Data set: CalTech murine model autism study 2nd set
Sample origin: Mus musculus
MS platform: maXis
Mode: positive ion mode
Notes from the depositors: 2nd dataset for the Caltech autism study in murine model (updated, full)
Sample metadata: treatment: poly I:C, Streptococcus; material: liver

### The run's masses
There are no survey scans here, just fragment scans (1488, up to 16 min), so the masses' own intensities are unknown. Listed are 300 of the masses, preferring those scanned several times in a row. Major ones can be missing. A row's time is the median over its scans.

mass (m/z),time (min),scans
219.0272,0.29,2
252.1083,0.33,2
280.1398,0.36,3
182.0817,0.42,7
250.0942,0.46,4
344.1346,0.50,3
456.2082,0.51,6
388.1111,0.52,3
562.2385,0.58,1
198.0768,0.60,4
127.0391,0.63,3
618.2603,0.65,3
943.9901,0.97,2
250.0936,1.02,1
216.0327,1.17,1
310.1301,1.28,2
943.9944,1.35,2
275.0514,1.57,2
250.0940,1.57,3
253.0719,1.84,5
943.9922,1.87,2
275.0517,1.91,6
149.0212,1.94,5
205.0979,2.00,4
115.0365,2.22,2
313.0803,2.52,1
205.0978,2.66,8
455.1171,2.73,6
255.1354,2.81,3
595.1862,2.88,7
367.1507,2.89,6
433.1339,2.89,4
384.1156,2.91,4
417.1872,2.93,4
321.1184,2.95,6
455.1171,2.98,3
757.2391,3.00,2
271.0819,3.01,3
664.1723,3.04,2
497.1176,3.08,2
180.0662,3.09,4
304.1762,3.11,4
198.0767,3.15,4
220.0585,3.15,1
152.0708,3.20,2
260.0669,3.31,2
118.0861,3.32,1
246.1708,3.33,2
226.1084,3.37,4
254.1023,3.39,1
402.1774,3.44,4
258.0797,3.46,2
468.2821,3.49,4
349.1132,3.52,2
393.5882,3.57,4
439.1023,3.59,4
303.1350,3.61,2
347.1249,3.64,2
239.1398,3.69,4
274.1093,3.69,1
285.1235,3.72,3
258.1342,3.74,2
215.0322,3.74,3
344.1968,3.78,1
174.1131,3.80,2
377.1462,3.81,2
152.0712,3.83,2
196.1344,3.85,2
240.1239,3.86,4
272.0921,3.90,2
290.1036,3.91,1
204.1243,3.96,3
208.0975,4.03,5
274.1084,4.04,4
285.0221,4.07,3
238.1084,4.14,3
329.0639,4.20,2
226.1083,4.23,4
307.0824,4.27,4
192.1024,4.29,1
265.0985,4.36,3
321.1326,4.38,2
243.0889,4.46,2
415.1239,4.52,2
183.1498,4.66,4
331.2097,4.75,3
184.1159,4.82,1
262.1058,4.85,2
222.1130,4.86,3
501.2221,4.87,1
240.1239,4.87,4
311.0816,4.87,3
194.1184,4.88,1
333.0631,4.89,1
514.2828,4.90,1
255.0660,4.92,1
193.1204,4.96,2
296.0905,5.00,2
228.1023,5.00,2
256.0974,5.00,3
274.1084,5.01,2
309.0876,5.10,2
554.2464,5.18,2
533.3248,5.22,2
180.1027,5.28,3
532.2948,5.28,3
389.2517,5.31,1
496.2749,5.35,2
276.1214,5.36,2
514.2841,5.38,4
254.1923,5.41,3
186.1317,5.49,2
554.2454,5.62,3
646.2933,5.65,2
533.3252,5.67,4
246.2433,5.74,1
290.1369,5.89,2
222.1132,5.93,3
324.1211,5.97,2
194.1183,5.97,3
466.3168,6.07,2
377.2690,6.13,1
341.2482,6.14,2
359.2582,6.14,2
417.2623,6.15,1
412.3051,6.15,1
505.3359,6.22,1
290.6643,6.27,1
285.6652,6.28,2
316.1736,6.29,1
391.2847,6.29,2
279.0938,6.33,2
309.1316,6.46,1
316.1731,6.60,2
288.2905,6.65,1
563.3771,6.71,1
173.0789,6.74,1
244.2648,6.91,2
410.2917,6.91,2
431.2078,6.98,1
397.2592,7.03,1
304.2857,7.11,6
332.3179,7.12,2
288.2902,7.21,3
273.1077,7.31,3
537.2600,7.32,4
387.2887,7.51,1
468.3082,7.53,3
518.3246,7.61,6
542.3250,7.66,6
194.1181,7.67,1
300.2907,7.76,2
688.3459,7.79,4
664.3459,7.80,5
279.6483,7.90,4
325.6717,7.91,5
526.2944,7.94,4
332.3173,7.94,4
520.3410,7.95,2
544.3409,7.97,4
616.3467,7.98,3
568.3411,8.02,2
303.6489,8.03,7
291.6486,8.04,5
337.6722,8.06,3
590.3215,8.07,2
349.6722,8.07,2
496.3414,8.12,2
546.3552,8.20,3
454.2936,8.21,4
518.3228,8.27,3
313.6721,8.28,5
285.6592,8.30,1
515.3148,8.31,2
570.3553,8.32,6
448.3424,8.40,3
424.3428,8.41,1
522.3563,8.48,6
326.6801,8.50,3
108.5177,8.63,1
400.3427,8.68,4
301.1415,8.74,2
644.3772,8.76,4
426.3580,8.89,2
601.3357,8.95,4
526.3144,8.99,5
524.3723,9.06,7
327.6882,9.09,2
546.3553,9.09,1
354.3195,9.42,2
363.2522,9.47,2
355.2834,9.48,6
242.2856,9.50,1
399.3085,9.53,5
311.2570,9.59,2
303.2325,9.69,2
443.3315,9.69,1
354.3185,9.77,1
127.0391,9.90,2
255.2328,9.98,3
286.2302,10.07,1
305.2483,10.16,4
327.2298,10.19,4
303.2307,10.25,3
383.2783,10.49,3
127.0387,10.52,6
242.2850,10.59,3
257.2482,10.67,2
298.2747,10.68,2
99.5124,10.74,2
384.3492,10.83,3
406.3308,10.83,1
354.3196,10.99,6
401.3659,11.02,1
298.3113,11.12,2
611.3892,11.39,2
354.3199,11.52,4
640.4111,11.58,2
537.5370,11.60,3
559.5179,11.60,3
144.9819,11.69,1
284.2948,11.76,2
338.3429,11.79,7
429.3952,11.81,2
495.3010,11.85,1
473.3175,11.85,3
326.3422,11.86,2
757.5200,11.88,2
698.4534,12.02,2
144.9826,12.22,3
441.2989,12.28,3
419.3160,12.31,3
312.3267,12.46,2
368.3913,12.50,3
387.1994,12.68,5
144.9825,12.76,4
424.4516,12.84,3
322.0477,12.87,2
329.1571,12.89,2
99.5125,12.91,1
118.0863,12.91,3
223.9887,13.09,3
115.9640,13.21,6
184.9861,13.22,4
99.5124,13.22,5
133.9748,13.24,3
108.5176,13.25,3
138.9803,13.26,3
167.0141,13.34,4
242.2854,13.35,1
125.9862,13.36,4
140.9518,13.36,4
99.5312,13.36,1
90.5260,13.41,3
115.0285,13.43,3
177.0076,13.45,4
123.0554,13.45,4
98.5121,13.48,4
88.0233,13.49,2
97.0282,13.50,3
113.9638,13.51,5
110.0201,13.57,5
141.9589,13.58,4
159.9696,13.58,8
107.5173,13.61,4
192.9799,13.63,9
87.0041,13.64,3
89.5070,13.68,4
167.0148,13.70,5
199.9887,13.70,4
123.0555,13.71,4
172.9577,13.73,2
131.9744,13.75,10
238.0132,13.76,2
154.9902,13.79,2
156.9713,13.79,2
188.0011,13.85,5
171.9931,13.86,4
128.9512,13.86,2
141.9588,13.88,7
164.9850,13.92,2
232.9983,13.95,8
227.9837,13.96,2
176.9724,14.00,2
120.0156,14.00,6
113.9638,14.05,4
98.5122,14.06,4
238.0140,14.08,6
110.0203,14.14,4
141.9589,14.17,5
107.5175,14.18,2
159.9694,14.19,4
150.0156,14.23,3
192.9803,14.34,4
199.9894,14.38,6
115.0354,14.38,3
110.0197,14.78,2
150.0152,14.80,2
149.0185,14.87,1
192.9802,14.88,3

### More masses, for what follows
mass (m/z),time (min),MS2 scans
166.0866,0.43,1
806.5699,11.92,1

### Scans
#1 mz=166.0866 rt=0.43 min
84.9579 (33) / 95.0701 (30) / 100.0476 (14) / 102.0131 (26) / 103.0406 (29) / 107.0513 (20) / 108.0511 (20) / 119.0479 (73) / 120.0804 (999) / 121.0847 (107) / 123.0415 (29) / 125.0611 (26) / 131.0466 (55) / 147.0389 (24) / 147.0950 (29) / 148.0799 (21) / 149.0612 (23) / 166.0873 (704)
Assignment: Likely Phenylalanine, NC(Cc1ccccc1)C(=O)O (C9H11NO2, [M+H]+). A better scan would help confirm this.
Ranked candidates for C9H11NO2 [M+H]+:
Phenylalanine, NC(Cc1ccccc1)C(=O)O: 0.88
something else: 0.12
Peak formulas, by exact mass:
120.0804: C8H10N+ phenylalanine immonium
166.0873: precursor

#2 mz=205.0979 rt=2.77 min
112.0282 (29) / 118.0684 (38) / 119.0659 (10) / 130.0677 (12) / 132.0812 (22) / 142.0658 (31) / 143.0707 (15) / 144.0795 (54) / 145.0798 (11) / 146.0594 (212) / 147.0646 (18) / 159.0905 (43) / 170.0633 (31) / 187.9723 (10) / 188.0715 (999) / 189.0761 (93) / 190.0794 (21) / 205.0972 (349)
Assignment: Neutral formula C11H12N2O2 ([M+H]+); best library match Tryptophan, SMILES NC(Cc1c[nH]c2ccccc12)C(=O)O. The spectrum does not separate it from O=C(O)CNCc1c[nH]c2ccccc12.
Peak formulas, by exact mass:
132.0812: C9H10N+
146.0594: C9H8NO+
188.0715: C11H10NO2+
205.0972: precursor

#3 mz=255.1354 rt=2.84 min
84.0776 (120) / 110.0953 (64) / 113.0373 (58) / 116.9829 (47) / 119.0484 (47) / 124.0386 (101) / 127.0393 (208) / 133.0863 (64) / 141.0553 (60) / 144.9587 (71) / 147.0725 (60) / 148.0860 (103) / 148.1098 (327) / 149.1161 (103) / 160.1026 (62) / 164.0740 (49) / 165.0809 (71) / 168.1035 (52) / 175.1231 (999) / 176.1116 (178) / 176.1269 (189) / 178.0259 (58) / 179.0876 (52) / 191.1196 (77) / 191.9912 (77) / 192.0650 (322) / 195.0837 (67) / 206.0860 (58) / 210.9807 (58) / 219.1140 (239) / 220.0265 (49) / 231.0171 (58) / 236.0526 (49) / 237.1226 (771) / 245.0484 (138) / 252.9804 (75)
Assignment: Tentatively pyrraline, NC(CCCCn1c(C=O)ccc1CO)C(=O)O (C12H18N2O4, [M+H]+).
Ranked candidates for C12H18N2O4 [M+H]+:
pyrraline, NC(CCCCn1c(C=O)ccc1CO)C(=O)O: 0.60
something else: 0.40
Peak formulas, by exact mass:
119.0484: C8H7O+
124.0386: C6H6NO2+
127.0393: C6H7O3+
133.0863: C6H13O3+
141.0553: C7H9O3+
168.1035: C9H14NO2+
175.1231: C11H15N2+
191.1196: C11H15N2O+
192.0650: C10H10NO3+
219.1140: C12H15N2O2+
237.1226: C12H17N2O3+

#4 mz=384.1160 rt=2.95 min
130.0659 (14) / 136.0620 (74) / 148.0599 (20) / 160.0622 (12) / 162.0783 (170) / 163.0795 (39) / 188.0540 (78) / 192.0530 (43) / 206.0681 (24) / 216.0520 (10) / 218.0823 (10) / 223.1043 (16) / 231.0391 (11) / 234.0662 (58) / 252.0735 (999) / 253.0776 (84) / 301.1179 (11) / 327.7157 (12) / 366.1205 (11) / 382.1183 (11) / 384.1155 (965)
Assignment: [M+H]+, C14H17N5O8, O=C(O)CC(Nc1ncnc2c1ncn2C1OC(CO)C(O)C1O)C(=O)O, S-N6-succinyladenosine [level 2]. Class: Nucleosides, nucleotides, and analogues / Purine nucleosides.
Peak formulas, by exact mass:
136.0620: C5H6N5+ protonated adenine
148.0599: C5H10NO4+
162.0783: C7H8N5+
206.0681: C8H8N5O2+
252.0735: C9H10N5O4+ (piece *n1cnc2c(NC(CC(=O)O)C(=O)O)ncnc21)
384.1155: precursor

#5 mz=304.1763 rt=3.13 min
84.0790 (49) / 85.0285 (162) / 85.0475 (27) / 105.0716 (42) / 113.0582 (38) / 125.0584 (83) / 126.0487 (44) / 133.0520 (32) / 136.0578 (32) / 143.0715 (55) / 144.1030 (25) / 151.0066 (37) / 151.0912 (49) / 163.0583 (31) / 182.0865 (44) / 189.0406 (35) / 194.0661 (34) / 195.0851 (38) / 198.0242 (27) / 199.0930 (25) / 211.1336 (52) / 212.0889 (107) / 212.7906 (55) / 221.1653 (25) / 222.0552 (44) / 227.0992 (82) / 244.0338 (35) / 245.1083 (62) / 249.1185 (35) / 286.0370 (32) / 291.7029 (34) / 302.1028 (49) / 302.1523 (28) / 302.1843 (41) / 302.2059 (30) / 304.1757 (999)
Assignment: Fragments are those of a acylcarnitine. Mass fits CAR 7:1;O2, C14H25NO6, as [M+H]+.
Peak formulas, by exact mass:
85.0285: C4H5O2+
133.0520: C8H7NO+•
143.0715: C7H11O3+
144.1030: C7H14NO2+
189.0406: C7H9O6+
194.0661: C6H12NO6+
195.0851: C7H15O6+
211.1336: C12H19O3+
304.1757: precursor

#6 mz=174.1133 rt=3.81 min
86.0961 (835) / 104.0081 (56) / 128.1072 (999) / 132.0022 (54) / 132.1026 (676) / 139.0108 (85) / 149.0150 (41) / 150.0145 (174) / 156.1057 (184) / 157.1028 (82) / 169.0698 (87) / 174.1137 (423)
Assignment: Level 2: N-acetyl-l-leucine | C8H15NO3 | [M+H]+ | CC(C)CC(NC(C)=O)C(=O)O Ambiguous: N-Acetyl-D-allo-isoleucine (CCC(C)C(NC(C)=O)C(=O)O) fits too. Compound class: Carboxylic acids and derivatives.
Peak formulas, by exact mass:
86.0961: C5H12N+
128.1072: C7H14NO+
132.1026: C6H14NO2+
174.1137: precursor

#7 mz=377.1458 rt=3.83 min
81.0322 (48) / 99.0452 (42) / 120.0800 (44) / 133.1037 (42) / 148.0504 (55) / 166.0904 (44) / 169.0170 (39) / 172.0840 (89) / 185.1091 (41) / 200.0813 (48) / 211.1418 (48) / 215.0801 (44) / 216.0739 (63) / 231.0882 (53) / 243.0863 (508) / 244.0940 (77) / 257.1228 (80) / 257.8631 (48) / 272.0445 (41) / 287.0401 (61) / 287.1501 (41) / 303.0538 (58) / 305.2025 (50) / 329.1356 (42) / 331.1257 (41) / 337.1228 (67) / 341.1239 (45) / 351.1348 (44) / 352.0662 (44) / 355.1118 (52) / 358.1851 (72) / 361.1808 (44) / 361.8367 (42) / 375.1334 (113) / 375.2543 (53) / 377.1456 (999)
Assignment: Tentatively Riboflavin, Cc1cc2nc3c(=O)[nH]c(=O)nc-3n(CC(O)C(O)C(O)CO)c2cc1C (C17H20N4O6, [M+H]+). Class: Pteridines and derivatives.
Ranked candidates for C17H20N4O6 [M+H]+:
Riboflavin, Cc1cc2nc3c(=O)[nH]c(=O)nc-3n(CC(O)C(O)C(O)CO)c2cc1C: 0.58
Cc1ccc2c(nc3c(=O)[nH]c(=O)nc-3n2CC(O)C(O)C(O)CO)c1C: 0.09
something else: 0.33
Peak formulas, by exact mass:
99.0452: C5H7O2+
120.0800: C8H10N+
148.0504: C7H6N3O+
185.1091: C12H13N2+
200.0813: C11H10N3O+
216.0739: C8H12N2O5+•
231.0882: C11H11N4O2+
244.0940: C9H14N3O5+
287.1501: C15H19N4O2+
341.1239: C17H17N4O4+
377.1456: precursor

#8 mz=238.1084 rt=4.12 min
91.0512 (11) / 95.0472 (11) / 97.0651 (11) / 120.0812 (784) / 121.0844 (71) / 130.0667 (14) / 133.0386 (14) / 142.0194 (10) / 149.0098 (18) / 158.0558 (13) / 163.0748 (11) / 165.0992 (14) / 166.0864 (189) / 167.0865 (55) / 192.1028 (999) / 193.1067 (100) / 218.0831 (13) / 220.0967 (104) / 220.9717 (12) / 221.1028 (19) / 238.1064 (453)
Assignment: Tentatively N-lactoyl-phenylalanine, CC(O)C(=O)NC(Cc1ccccc1)C(=O)O (C12H15NO4, [M+H]+).
Ranked candidates for C12H15NO4 [M+H]+:
N-lactoyl-phenylalanine, CC(O)C(=O)NC(Cc1ccccc1)C(=O)O: 0.61
3-hydroxypropionyl phenylalanine, O=C(CCO)NC(Cc1ccccc1)C(=O)O: 0.07
something else: 0.32
Peak formulas, by exact mass:
120.0812: C8H10N+
166.0864: C9H12NO2+
192.1028: C11H14NO2+
220.0967: C12H14NO3+
238.1064: precursor

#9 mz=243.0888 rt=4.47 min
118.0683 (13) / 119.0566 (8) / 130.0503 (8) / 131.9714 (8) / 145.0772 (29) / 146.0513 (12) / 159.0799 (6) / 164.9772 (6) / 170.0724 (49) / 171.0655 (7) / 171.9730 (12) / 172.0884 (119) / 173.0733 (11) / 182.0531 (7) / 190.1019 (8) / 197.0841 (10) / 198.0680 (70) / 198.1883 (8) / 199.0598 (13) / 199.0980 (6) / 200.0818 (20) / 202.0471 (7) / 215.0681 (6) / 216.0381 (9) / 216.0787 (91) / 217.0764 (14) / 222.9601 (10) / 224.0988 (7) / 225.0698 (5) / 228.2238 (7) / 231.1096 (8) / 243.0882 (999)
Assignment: Level 3: C12H10N4O2 | [M+H]+ | lumichrome or isomer | Cc1cc2nc3nc(O)nc(O)c3nc2cc1C. Class: Organoheterocyclic compounds > Pteridines and derivatives.
Peak formulas, by exact mass:
145.0772: C9H9N2+
170.0724: C10H8N3+
172.0884: C10H10N3+
198.0680: C11H8N3O+
200.0818: C11H10N3O+
216.0787: C11H10N3O2+
243.0882: precursor

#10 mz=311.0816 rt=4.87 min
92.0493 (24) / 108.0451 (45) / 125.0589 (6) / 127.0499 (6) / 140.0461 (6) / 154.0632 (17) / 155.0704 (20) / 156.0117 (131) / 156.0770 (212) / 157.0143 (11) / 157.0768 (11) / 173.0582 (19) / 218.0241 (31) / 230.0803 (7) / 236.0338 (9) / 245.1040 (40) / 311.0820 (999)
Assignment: [M+H]+ of Sulfadimethoxine (C12H14N4O4S); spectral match. COc1cc(NS(=O)(=O)c2ccc(N)cc2)nc(OC)n1 The isomer Sulfadoxine (COc1ncnc(NS(=O)(=O)c2ccc(N)cc2)c1OC) fits about as well.
Peak formulas, by exact mass:
92.0493: C6H6N+
108.0451: C6H6NO+
127.0499: C5H7N2O2+
155.0704: C8H11O3+
156.0117: C6H6NO2S+
156.0770: C6H10N3O2+
218.0241: C6H8N3O4S+
245.1040: C12H13N4O2+
311.0820: precursor

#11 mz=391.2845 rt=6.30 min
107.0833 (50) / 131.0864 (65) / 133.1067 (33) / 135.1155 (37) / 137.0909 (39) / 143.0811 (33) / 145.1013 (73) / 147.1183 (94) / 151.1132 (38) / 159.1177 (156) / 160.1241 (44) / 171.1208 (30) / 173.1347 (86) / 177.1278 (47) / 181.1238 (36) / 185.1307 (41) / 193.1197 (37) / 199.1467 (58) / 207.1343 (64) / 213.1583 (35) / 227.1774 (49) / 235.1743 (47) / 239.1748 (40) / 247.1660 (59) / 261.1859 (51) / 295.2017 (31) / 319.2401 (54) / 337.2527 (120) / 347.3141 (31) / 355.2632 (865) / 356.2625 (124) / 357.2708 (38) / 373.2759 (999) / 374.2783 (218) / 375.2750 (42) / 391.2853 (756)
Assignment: [M+H-H2O]+ of C24H40O5. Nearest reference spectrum cholic acid, CC(CCC(=O)O)C1CCC2C3C(O)CC4CC(O)CCC4(C)C3CC(O)C12C; the fit is partial, so an isomer is as likely. Class: Steroids and steroid derivatives.
Peak formulas, by exact mass:
131.0864: C10H11+
145.1013: C11H13+
147.1183: C11H15+
159.1177: C12H15+
319.2401: C24H31+
337.2527: C24H33O+
355.2632: C24H35O2+
373.2759: C24H37O3+
391.2853: precursor

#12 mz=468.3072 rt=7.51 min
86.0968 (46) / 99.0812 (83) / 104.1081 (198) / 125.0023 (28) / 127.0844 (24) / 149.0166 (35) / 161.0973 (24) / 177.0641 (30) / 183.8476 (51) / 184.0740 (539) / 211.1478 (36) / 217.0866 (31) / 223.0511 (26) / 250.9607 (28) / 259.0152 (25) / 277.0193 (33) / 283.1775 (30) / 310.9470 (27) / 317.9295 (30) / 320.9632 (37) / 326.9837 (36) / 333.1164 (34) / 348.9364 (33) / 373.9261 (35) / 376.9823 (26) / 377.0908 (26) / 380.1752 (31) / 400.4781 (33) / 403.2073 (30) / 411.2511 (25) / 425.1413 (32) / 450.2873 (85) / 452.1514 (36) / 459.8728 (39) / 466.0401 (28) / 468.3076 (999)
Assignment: [M+H]+ of LPC 14:0, C22H46NO7P (rule-based lipid annotation).
Peak formulas, by exact mass:
86.0968: C5H12N+
99.0812: C6H11O+
104.1081: C5H14NO+
161.0973: C11H13O+
184.0740: C5H15NO4P+
211.1478: C16H19+
217.0866: C13H13O3+
223.0511: C11H12O3P+
411.2511: C19H40O7P+
468.3076: precursor

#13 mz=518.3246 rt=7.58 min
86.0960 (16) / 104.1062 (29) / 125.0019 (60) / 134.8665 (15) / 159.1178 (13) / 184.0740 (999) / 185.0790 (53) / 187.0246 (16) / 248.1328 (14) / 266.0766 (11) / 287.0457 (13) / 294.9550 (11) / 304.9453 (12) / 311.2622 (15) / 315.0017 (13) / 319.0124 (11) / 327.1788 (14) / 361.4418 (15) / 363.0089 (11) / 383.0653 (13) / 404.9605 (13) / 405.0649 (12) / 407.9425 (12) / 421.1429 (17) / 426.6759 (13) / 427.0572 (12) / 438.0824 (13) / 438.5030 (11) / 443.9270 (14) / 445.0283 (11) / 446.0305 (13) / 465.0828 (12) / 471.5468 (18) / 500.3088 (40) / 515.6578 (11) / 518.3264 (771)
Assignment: Fragments are those of a lysophosphatidylcholine. Mass fits LPC 18:3, C26H48NO7P, as [M+H]+. Double-bond position and branching are not determined.
Peak formulas, by exact mass:
184.0740: C5H15NO4P+
518.3264: precursor

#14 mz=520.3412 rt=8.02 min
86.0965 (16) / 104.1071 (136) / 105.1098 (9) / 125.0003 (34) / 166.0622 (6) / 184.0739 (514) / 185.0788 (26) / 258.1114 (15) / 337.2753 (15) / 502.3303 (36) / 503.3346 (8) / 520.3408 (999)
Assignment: Level 3: LPC 18:2 | C26H50NO7P | [M+H]+.
Peak formulas, by exact mass:
104.1071: C5H14NO+
125.0003: C2H6O4P+
184.0739: C5H15NO4P+
502.3303: C26H49NO6P+
520.3408: precursor

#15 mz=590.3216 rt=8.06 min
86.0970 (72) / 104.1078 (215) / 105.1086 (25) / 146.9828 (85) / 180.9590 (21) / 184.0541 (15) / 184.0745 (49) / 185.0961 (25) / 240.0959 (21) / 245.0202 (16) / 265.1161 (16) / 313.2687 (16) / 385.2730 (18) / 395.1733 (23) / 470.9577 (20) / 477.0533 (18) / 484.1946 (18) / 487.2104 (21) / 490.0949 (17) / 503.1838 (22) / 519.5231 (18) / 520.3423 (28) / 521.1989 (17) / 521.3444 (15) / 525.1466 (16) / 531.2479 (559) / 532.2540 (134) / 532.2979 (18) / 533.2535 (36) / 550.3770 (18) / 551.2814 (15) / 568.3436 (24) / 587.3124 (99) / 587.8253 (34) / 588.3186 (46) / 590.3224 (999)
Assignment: Probably LPC 22:6, C30H50NO7P, as [M+Na]+.
Peak formulas, by exact mass:
86.0970: C5H12N+
104.1078: C5H14NO+
146.9828: C2H5NaO4P+
185.0961: C13H13O+
531.2479: C27H41NaO7P+

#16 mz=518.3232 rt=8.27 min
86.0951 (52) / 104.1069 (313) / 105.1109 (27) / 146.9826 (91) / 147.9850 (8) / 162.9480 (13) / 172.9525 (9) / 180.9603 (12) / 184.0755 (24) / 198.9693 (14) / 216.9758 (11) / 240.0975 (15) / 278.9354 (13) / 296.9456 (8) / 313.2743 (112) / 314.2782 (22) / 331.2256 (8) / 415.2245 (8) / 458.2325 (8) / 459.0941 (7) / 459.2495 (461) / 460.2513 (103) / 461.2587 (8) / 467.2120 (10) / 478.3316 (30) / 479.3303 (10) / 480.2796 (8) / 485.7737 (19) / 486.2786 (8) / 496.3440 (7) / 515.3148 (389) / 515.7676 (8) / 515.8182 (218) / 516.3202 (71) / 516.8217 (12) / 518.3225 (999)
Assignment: Probably LPC 16:0, C24H50NO7P, as [M+Na]+.
Peak formulas, by exact mass:
104.1069: C5H14NO+
146.9826: C2H5NaO4P+
184.0755: C12H10NO+
313.2743: C19H37O3+
459.2495: C21H41NaO7P+
478.3316: C24H49NO6P+
518.3225: precursor

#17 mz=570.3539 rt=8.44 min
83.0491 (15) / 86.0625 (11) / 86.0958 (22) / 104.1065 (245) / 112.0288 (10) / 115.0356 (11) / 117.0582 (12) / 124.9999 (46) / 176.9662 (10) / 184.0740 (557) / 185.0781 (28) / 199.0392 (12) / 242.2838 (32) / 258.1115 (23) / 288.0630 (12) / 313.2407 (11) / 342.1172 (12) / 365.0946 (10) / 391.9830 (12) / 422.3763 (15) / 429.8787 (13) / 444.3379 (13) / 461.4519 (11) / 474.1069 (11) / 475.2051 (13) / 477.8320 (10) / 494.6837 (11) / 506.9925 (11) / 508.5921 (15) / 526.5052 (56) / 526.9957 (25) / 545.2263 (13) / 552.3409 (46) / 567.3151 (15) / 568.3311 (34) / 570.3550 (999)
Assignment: Level 3: LPC 22:5 | C30H52NO7P | [M+H]+.
Peak formulas, by exact mass:
86.0958: C5H12N+
104.1065: C5H14NO+
124.9999: C2H6O4P+
184.0740: C5H15NO4P+
242.2838: C16H36N+
570.3550: precursor

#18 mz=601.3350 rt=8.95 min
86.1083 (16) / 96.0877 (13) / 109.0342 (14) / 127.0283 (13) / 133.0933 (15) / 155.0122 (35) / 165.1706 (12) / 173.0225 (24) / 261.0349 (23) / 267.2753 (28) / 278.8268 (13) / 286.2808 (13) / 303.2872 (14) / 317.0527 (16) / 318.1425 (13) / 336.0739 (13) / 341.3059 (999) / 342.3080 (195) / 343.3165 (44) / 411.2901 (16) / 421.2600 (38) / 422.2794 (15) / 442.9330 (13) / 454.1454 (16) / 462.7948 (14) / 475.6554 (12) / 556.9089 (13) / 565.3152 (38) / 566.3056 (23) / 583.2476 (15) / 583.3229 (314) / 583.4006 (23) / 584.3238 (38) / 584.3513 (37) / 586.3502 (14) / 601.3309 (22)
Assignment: [M+H]+ of LPI 18:0, C27H53O12P.
Peak formulas, by exact mass:
341.3059: C21H41O3+
583.3229: C27H52O11P+
601.3309: precursor

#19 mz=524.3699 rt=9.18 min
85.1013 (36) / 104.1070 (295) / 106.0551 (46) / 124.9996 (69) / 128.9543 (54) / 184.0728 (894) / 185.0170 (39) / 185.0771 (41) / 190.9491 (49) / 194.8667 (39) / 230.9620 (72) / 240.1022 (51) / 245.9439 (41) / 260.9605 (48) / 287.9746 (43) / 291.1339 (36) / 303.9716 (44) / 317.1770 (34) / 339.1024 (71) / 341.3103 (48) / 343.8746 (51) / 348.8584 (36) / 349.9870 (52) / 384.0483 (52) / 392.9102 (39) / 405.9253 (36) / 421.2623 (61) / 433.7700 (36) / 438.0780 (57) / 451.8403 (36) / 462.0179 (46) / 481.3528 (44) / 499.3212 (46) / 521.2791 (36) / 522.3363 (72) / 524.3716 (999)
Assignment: LPC 18:0, C26H54NO7P, [M+H]+; lysophosphatidylcholine by its class-specific fragments.
Peak formulas, by exact mass:
85.1013: C6H13+
104.1070: C5H14NO+
124.9996: C2H6O4P+
184.0728: C5H15NO4P+
524.3716: precursor

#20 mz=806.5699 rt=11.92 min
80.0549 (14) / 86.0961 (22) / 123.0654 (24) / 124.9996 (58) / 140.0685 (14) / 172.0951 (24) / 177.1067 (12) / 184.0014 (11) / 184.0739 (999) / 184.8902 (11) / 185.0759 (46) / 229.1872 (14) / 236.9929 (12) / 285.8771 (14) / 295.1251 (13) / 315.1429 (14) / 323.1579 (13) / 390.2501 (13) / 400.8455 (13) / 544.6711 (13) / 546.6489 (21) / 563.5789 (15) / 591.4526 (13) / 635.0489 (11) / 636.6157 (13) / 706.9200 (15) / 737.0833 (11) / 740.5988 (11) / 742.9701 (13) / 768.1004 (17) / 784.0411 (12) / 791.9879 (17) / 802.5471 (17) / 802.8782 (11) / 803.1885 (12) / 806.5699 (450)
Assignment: [M+H]+ of PC 38:6, C46H80NO8P (rule-based lipid annotation). Only the total of carbons and double bonds is known.
Peak formulas, by exact mass:
124.9996: C2H6O4P+
184.0739: C5H15NO4P+
806.5699: precursor

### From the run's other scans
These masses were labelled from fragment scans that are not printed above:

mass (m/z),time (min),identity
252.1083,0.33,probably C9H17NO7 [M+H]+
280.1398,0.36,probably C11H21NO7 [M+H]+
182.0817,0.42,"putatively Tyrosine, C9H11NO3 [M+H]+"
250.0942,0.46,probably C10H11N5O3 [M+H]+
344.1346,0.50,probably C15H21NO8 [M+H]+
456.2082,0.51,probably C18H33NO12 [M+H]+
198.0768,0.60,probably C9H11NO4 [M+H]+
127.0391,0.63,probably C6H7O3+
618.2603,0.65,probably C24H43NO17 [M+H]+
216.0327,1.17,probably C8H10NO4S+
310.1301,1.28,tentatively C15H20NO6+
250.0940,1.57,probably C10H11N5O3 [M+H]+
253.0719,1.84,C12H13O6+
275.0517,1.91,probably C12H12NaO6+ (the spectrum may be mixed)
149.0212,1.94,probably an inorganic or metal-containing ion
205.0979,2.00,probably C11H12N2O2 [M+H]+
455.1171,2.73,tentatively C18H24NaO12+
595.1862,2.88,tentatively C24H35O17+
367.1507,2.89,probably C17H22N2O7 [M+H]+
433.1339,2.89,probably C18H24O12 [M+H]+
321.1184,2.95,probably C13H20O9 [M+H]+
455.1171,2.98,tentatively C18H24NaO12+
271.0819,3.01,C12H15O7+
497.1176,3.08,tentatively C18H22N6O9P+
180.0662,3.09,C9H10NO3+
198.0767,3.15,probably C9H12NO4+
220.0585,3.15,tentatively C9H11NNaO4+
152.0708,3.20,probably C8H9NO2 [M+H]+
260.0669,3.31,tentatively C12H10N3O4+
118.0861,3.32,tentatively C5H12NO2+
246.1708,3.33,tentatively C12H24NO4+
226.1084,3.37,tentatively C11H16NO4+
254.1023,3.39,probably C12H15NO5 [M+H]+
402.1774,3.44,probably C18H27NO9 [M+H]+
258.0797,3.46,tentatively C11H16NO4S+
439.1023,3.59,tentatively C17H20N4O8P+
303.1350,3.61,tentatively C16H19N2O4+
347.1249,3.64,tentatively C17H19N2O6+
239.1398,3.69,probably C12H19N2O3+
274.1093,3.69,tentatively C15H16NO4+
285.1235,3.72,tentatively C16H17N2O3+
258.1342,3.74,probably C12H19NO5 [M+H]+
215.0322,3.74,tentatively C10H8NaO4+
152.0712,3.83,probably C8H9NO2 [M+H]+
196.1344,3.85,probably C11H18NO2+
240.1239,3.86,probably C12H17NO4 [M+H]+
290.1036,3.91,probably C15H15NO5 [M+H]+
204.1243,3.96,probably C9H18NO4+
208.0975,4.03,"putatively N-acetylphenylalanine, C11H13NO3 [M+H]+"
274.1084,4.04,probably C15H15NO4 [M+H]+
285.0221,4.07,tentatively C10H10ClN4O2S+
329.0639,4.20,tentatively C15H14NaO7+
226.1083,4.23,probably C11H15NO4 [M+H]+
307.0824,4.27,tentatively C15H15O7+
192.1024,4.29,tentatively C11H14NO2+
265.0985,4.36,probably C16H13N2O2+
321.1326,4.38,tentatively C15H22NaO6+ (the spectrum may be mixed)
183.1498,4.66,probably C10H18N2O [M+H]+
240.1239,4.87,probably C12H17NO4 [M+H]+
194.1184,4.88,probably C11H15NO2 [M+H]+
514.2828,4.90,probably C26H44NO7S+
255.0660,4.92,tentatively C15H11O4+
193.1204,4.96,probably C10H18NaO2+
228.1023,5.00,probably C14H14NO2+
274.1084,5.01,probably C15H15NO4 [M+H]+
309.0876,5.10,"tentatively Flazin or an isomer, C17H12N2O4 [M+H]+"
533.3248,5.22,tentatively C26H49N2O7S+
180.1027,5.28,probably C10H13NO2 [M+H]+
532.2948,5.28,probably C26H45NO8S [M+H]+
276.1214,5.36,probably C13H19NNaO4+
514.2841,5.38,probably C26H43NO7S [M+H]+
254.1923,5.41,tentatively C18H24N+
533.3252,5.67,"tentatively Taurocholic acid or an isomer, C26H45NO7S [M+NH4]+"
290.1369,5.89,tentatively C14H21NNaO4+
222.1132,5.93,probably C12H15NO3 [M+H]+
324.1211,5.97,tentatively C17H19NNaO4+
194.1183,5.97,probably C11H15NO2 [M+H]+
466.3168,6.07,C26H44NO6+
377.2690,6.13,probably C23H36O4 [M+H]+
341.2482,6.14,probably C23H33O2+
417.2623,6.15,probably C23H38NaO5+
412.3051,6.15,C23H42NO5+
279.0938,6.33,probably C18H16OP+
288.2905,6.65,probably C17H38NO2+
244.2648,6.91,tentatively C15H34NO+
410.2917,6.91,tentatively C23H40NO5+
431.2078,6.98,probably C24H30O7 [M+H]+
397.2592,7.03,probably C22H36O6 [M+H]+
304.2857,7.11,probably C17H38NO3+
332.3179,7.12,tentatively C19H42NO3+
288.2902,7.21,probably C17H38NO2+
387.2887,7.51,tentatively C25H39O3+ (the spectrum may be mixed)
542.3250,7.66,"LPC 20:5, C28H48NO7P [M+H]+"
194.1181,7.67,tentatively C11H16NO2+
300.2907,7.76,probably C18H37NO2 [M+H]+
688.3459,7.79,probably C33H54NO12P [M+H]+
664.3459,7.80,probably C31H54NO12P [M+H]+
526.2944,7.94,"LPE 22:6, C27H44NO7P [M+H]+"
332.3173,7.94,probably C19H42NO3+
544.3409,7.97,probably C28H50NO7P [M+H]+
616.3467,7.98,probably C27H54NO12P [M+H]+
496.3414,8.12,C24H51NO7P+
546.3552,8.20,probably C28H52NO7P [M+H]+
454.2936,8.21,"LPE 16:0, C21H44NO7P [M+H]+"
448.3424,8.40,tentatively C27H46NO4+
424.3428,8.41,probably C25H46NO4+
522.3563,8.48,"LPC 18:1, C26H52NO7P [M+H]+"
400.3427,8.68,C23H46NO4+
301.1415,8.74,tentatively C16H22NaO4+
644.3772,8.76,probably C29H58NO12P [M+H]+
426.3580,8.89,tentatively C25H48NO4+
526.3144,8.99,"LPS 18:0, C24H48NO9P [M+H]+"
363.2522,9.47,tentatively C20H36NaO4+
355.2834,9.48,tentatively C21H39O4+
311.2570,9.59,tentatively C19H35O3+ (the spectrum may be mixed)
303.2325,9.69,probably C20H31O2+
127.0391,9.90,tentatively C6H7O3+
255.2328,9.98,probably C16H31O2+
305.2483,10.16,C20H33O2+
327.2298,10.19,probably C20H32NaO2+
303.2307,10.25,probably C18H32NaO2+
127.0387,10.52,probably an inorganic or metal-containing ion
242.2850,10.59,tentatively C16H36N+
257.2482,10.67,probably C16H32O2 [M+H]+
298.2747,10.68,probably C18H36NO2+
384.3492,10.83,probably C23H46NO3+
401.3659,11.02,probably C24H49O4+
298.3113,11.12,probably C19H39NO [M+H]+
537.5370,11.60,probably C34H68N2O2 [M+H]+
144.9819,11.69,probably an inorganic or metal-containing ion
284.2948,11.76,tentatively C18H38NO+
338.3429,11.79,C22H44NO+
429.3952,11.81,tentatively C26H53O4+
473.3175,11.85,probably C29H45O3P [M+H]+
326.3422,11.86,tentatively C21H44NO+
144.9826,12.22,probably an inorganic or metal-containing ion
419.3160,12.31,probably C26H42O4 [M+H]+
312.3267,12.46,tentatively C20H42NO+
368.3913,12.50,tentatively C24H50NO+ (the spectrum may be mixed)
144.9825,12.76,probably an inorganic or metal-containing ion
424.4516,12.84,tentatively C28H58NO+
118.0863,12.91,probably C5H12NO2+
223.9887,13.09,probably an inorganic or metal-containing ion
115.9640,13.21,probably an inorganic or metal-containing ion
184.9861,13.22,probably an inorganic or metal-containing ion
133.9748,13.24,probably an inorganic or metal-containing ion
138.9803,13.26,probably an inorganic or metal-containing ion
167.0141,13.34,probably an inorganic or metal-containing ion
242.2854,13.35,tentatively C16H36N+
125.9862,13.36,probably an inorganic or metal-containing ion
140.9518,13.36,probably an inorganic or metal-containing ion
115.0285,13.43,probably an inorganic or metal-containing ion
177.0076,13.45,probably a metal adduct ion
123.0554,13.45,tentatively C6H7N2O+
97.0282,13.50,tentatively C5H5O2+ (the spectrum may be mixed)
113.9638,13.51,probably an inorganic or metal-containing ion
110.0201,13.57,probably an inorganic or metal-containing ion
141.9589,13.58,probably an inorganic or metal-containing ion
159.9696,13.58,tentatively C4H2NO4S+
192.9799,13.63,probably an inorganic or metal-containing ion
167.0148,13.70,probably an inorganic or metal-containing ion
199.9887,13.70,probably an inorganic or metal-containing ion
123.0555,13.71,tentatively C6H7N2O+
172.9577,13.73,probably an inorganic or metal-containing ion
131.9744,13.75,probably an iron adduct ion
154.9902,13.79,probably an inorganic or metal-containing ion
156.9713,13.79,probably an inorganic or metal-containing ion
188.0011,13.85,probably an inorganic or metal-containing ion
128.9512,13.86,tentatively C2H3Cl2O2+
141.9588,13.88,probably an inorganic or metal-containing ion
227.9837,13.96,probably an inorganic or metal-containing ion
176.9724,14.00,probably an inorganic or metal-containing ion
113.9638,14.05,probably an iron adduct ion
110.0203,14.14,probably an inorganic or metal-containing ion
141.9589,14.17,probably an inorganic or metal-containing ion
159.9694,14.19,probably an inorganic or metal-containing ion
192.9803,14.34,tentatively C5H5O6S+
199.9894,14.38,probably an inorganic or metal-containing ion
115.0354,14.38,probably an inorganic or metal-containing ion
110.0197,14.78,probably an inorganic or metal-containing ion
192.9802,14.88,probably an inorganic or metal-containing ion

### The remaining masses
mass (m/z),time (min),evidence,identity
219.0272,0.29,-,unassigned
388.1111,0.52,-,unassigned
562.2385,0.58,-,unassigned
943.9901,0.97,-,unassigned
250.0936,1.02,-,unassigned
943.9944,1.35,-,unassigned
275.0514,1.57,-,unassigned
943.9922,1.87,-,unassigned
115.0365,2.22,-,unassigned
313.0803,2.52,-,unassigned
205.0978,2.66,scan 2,"putatively Tryptophan or an isomer, C11H12N2O2 [M+H]+"
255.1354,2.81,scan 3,"tentatively pyrraline, C12H18N2O4 [M+H]+"
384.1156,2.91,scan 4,"putatively S-N6-succinyladenosine, C14H17N5O8 [M+H]+"
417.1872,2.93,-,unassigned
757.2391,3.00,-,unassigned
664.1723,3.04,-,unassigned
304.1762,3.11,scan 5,"CAR 7:1;O2, C14H25NO6 [M+H]+"
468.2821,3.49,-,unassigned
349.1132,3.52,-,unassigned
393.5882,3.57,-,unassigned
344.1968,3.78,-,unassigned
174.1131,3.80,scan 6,"putatively N-acetyl-l-leucine or an isomer, C8H15NO3 [M+H]+"
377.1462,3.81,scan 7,"tentatively Riboflavin, C17H20N4O6 [M+H]+"
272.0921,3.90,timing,probably [M+H-H2O]+ of the molecule that gives 290.1036 (C15H15NO5)
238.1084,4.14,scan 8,"tentatively N-lactoyl-phenylalanine, C12H15NO4 [M+H]+"
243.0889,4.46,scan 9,"tentatively lumichrome or an isomer, C12H10N4O2 [M+H]+"
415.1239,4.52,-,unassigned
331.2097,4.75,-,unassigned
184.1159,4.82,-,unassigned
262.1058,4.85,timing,probably [M+Na]+ of the molecule that gives 240.1239 (C12H17NO4)
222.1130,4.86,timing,probably [M+H-H2O]+ of the molecule that gives 240.1239 (C12H17NO4)
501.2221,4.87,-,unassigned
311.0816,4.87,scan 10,"putatively Sulfadimethoxine or an isomer, C12H14N4O4S [M+H]+, often an added standard"
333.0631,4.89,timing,"probably [M+Na]+ of the molecule that gives 311.0816 (putatively Sulfadimethoxine or an isomer), often an added standard"
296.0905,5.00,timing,probably [M+Na]+ of the molecule that gives 274.1084 (C15H15NO4)
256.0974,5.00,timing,probably [M+H-H2O]+ of the molecule that gives 274.1084 (C15H15NO4)
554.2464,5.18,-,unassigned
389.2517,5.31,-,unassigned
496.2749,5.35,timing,probably [M+H-H2O]+ of the molecule that gives 514.2841 (C26H43NO7S)
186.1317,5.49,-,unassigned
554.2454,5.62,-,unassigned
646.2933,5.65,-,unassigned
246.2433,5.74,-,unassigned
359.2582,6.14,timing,probably [M+H-H2O]+ of the molecule that gives 377.2690 (C23H36O4)
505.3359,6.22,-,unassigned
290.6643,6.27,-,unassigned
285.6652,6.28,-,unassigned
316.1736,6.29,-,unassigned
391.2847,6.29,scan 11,"tentatively cholic acid or an isomer, C24H40O5 [M+H-H2O]+"
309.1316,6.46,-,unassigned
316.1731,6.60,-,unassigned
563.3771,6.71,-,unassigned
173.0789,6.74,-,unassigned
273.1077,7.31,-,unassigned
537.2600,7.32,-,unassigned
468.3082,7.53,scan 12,"LPC 14:0, C22H46NO7P [M+H]+"
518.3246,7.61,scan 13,"LPC 18:3, C26H48NO7P [M+H]+"
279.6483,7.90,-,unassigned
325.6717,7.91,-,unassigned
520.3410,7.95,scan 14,"LPC 18:2, C26H50NO7P [M+H]+"
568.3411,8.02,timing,probably [M+H]+ of the molecule that gives 590.3215 (likely LPC 22:6)
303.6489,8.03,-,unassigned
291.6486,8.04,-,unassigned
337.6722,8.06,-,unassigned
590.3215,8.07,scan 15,"likely LPC 22:6, C30H50NO7P [M+Na]+"
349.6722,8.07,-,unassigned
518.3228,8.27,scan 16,"likely LPC 16:0, C24H50NO7P [M+Na]+"
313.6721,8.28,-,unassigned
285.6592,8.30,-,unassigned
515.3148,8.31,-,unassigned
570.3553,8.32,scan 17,"LPC 22:5, C30H52NO7P [M+H]+"
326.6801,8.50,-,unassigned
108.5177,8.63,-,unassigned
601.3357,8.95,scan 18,"LPI 18:0, C27H53O12P [M+H]+"
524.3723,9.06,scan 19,"LPC 18:0, C26H54NO7P [M+H]+"
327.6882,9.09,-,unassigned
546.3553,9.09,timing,probably [M+Na]+ of the molecule that gives 524.3723 (LPC 18:0)
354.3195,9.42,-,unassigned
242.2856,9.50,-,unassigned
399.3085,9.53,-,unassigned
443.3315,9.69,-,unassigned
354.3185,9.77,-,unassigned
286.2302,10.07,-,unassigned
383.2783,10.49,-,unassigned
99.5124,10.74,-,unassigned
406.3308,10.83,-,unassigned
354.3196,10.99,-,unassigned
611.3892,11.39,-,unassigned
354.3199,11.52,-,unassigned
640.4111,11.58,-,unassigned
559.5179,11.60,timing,probably [M+Na]+ of the molecule that gives 537.5370 (C34H68N2O2)
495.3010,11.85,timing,probably [M+Na]+ of the molecule that gives 473.3175 (C29H45O3P)
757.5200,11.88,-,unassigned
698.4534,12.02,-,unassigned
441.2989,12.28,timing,probably [M+Na]+ of the molecule that gives 419.3160 (C26H42O4)
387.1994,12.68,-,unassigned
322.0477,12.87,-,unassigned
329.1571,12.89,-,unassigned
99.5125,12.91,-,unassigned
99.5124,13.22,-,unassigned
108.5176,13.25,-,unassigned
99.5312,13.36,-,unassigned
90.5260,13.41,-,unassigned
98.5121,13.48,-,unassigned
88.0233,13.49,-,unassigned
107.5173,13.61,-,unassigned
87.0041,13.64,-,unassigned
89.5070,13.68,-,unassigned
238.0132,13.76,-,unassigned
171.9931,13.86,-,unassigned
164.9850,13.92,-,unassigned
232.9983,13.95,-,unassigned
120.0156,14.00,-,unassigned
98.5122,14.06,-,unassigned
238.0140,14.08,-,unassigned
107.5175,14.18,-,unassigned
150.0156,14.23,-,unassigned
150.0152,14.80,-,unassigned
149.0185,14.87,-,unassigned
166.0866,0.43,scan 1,"likely Phenylalanine, C9H11NO2 [M+H]+"
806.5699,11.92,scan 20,"PC 38:6, C46H80NO8P [M+H]+"

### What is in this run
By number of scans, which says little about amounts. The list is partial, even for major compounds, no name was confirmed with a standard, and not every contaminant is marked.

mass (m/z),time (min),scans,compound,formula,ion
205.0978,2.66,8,putatively Tryptophan or an isomer,C11H12N2O2,[M+H]+
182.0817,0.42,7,putatively Tyrosine,C9H11NO3,[M+H]+
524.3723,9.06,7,LPC 18:0,C26H54NO7P,[M+H]+
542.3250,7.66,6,LPC 20:5,C28H48NO7P,[M+H]+
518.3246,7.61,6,LPC 18:3,C26H48NO7P,[M+H]+
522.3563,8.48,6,LPC 18:1,C26H52NO7P,[M+H]+
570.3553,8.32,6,LPC 22:5,C30H52NO7P,[M+H]+
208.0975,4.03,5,putatively N-acetylphenylalanine,C11H13NO3,[M+H]+
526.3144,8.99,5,LPS 18:0,C24H48NO9P,[M+H]+
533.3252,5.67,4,tentatively Taurocholic acid or an isomer,C26H45NO7S,[M+NH4]+
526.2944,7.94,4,LPE 22:6,C27H44NO7P,[M+H]+
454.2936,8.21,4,LPE 16:0,C21H44NO7P,[M+H]+
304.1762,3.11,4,CAR 7:1;O2,C14H25NO6,[M+H]+
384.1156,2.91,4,putatively S-N6-succinyladenosine,C14H17N5O8,[M+H]+
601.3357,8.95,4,LPI 18:0,C27H53O12P,[M+H]+
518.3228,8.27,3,likely LPC 16:0,C24H50NO7P,[M+Na]+
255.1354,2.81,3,tentatively pyrraline,C12H18N2O4,[M+H]+
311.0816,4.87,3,"putatively Sulfadimethoxine or an isomer, often an added standard",C12H14N4O4S,[M+H]+
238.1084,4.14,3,tentatively N-lactoyl-phenylalanine,C12H15NO4,[M+H]+
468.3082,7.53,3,LPC 14:0,C22H46NO7P,[M+H]+
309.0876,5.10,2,tentatively Flazin or an isomer,C17H12N2O4,[M+H]+
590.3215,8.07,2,likely LPC 22:6,C30H50NO7P,[M+Na]+
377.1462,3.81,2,tentatively Riboflavin,C17H20N4O6,[M+H]+
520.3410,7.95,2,LPC 18:2,C26H50NO7P,[M+H]+
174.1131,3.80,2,putatively N-acetyl-l-leucine or an isomer,C8H15NO3,[M+H]+
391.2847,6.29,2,tentatively cholic acid or an isomer,C24H40O5,[M+H-H2O]+
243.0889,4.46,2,tentatively lumichrome or an isomer,C12H10N4O2,[M+H]+
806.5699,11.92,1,PC 38:6,C46H80NO8P,[M+H]+
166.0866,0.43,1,likely Phenylalanine,C9H11NO2,[M+H]+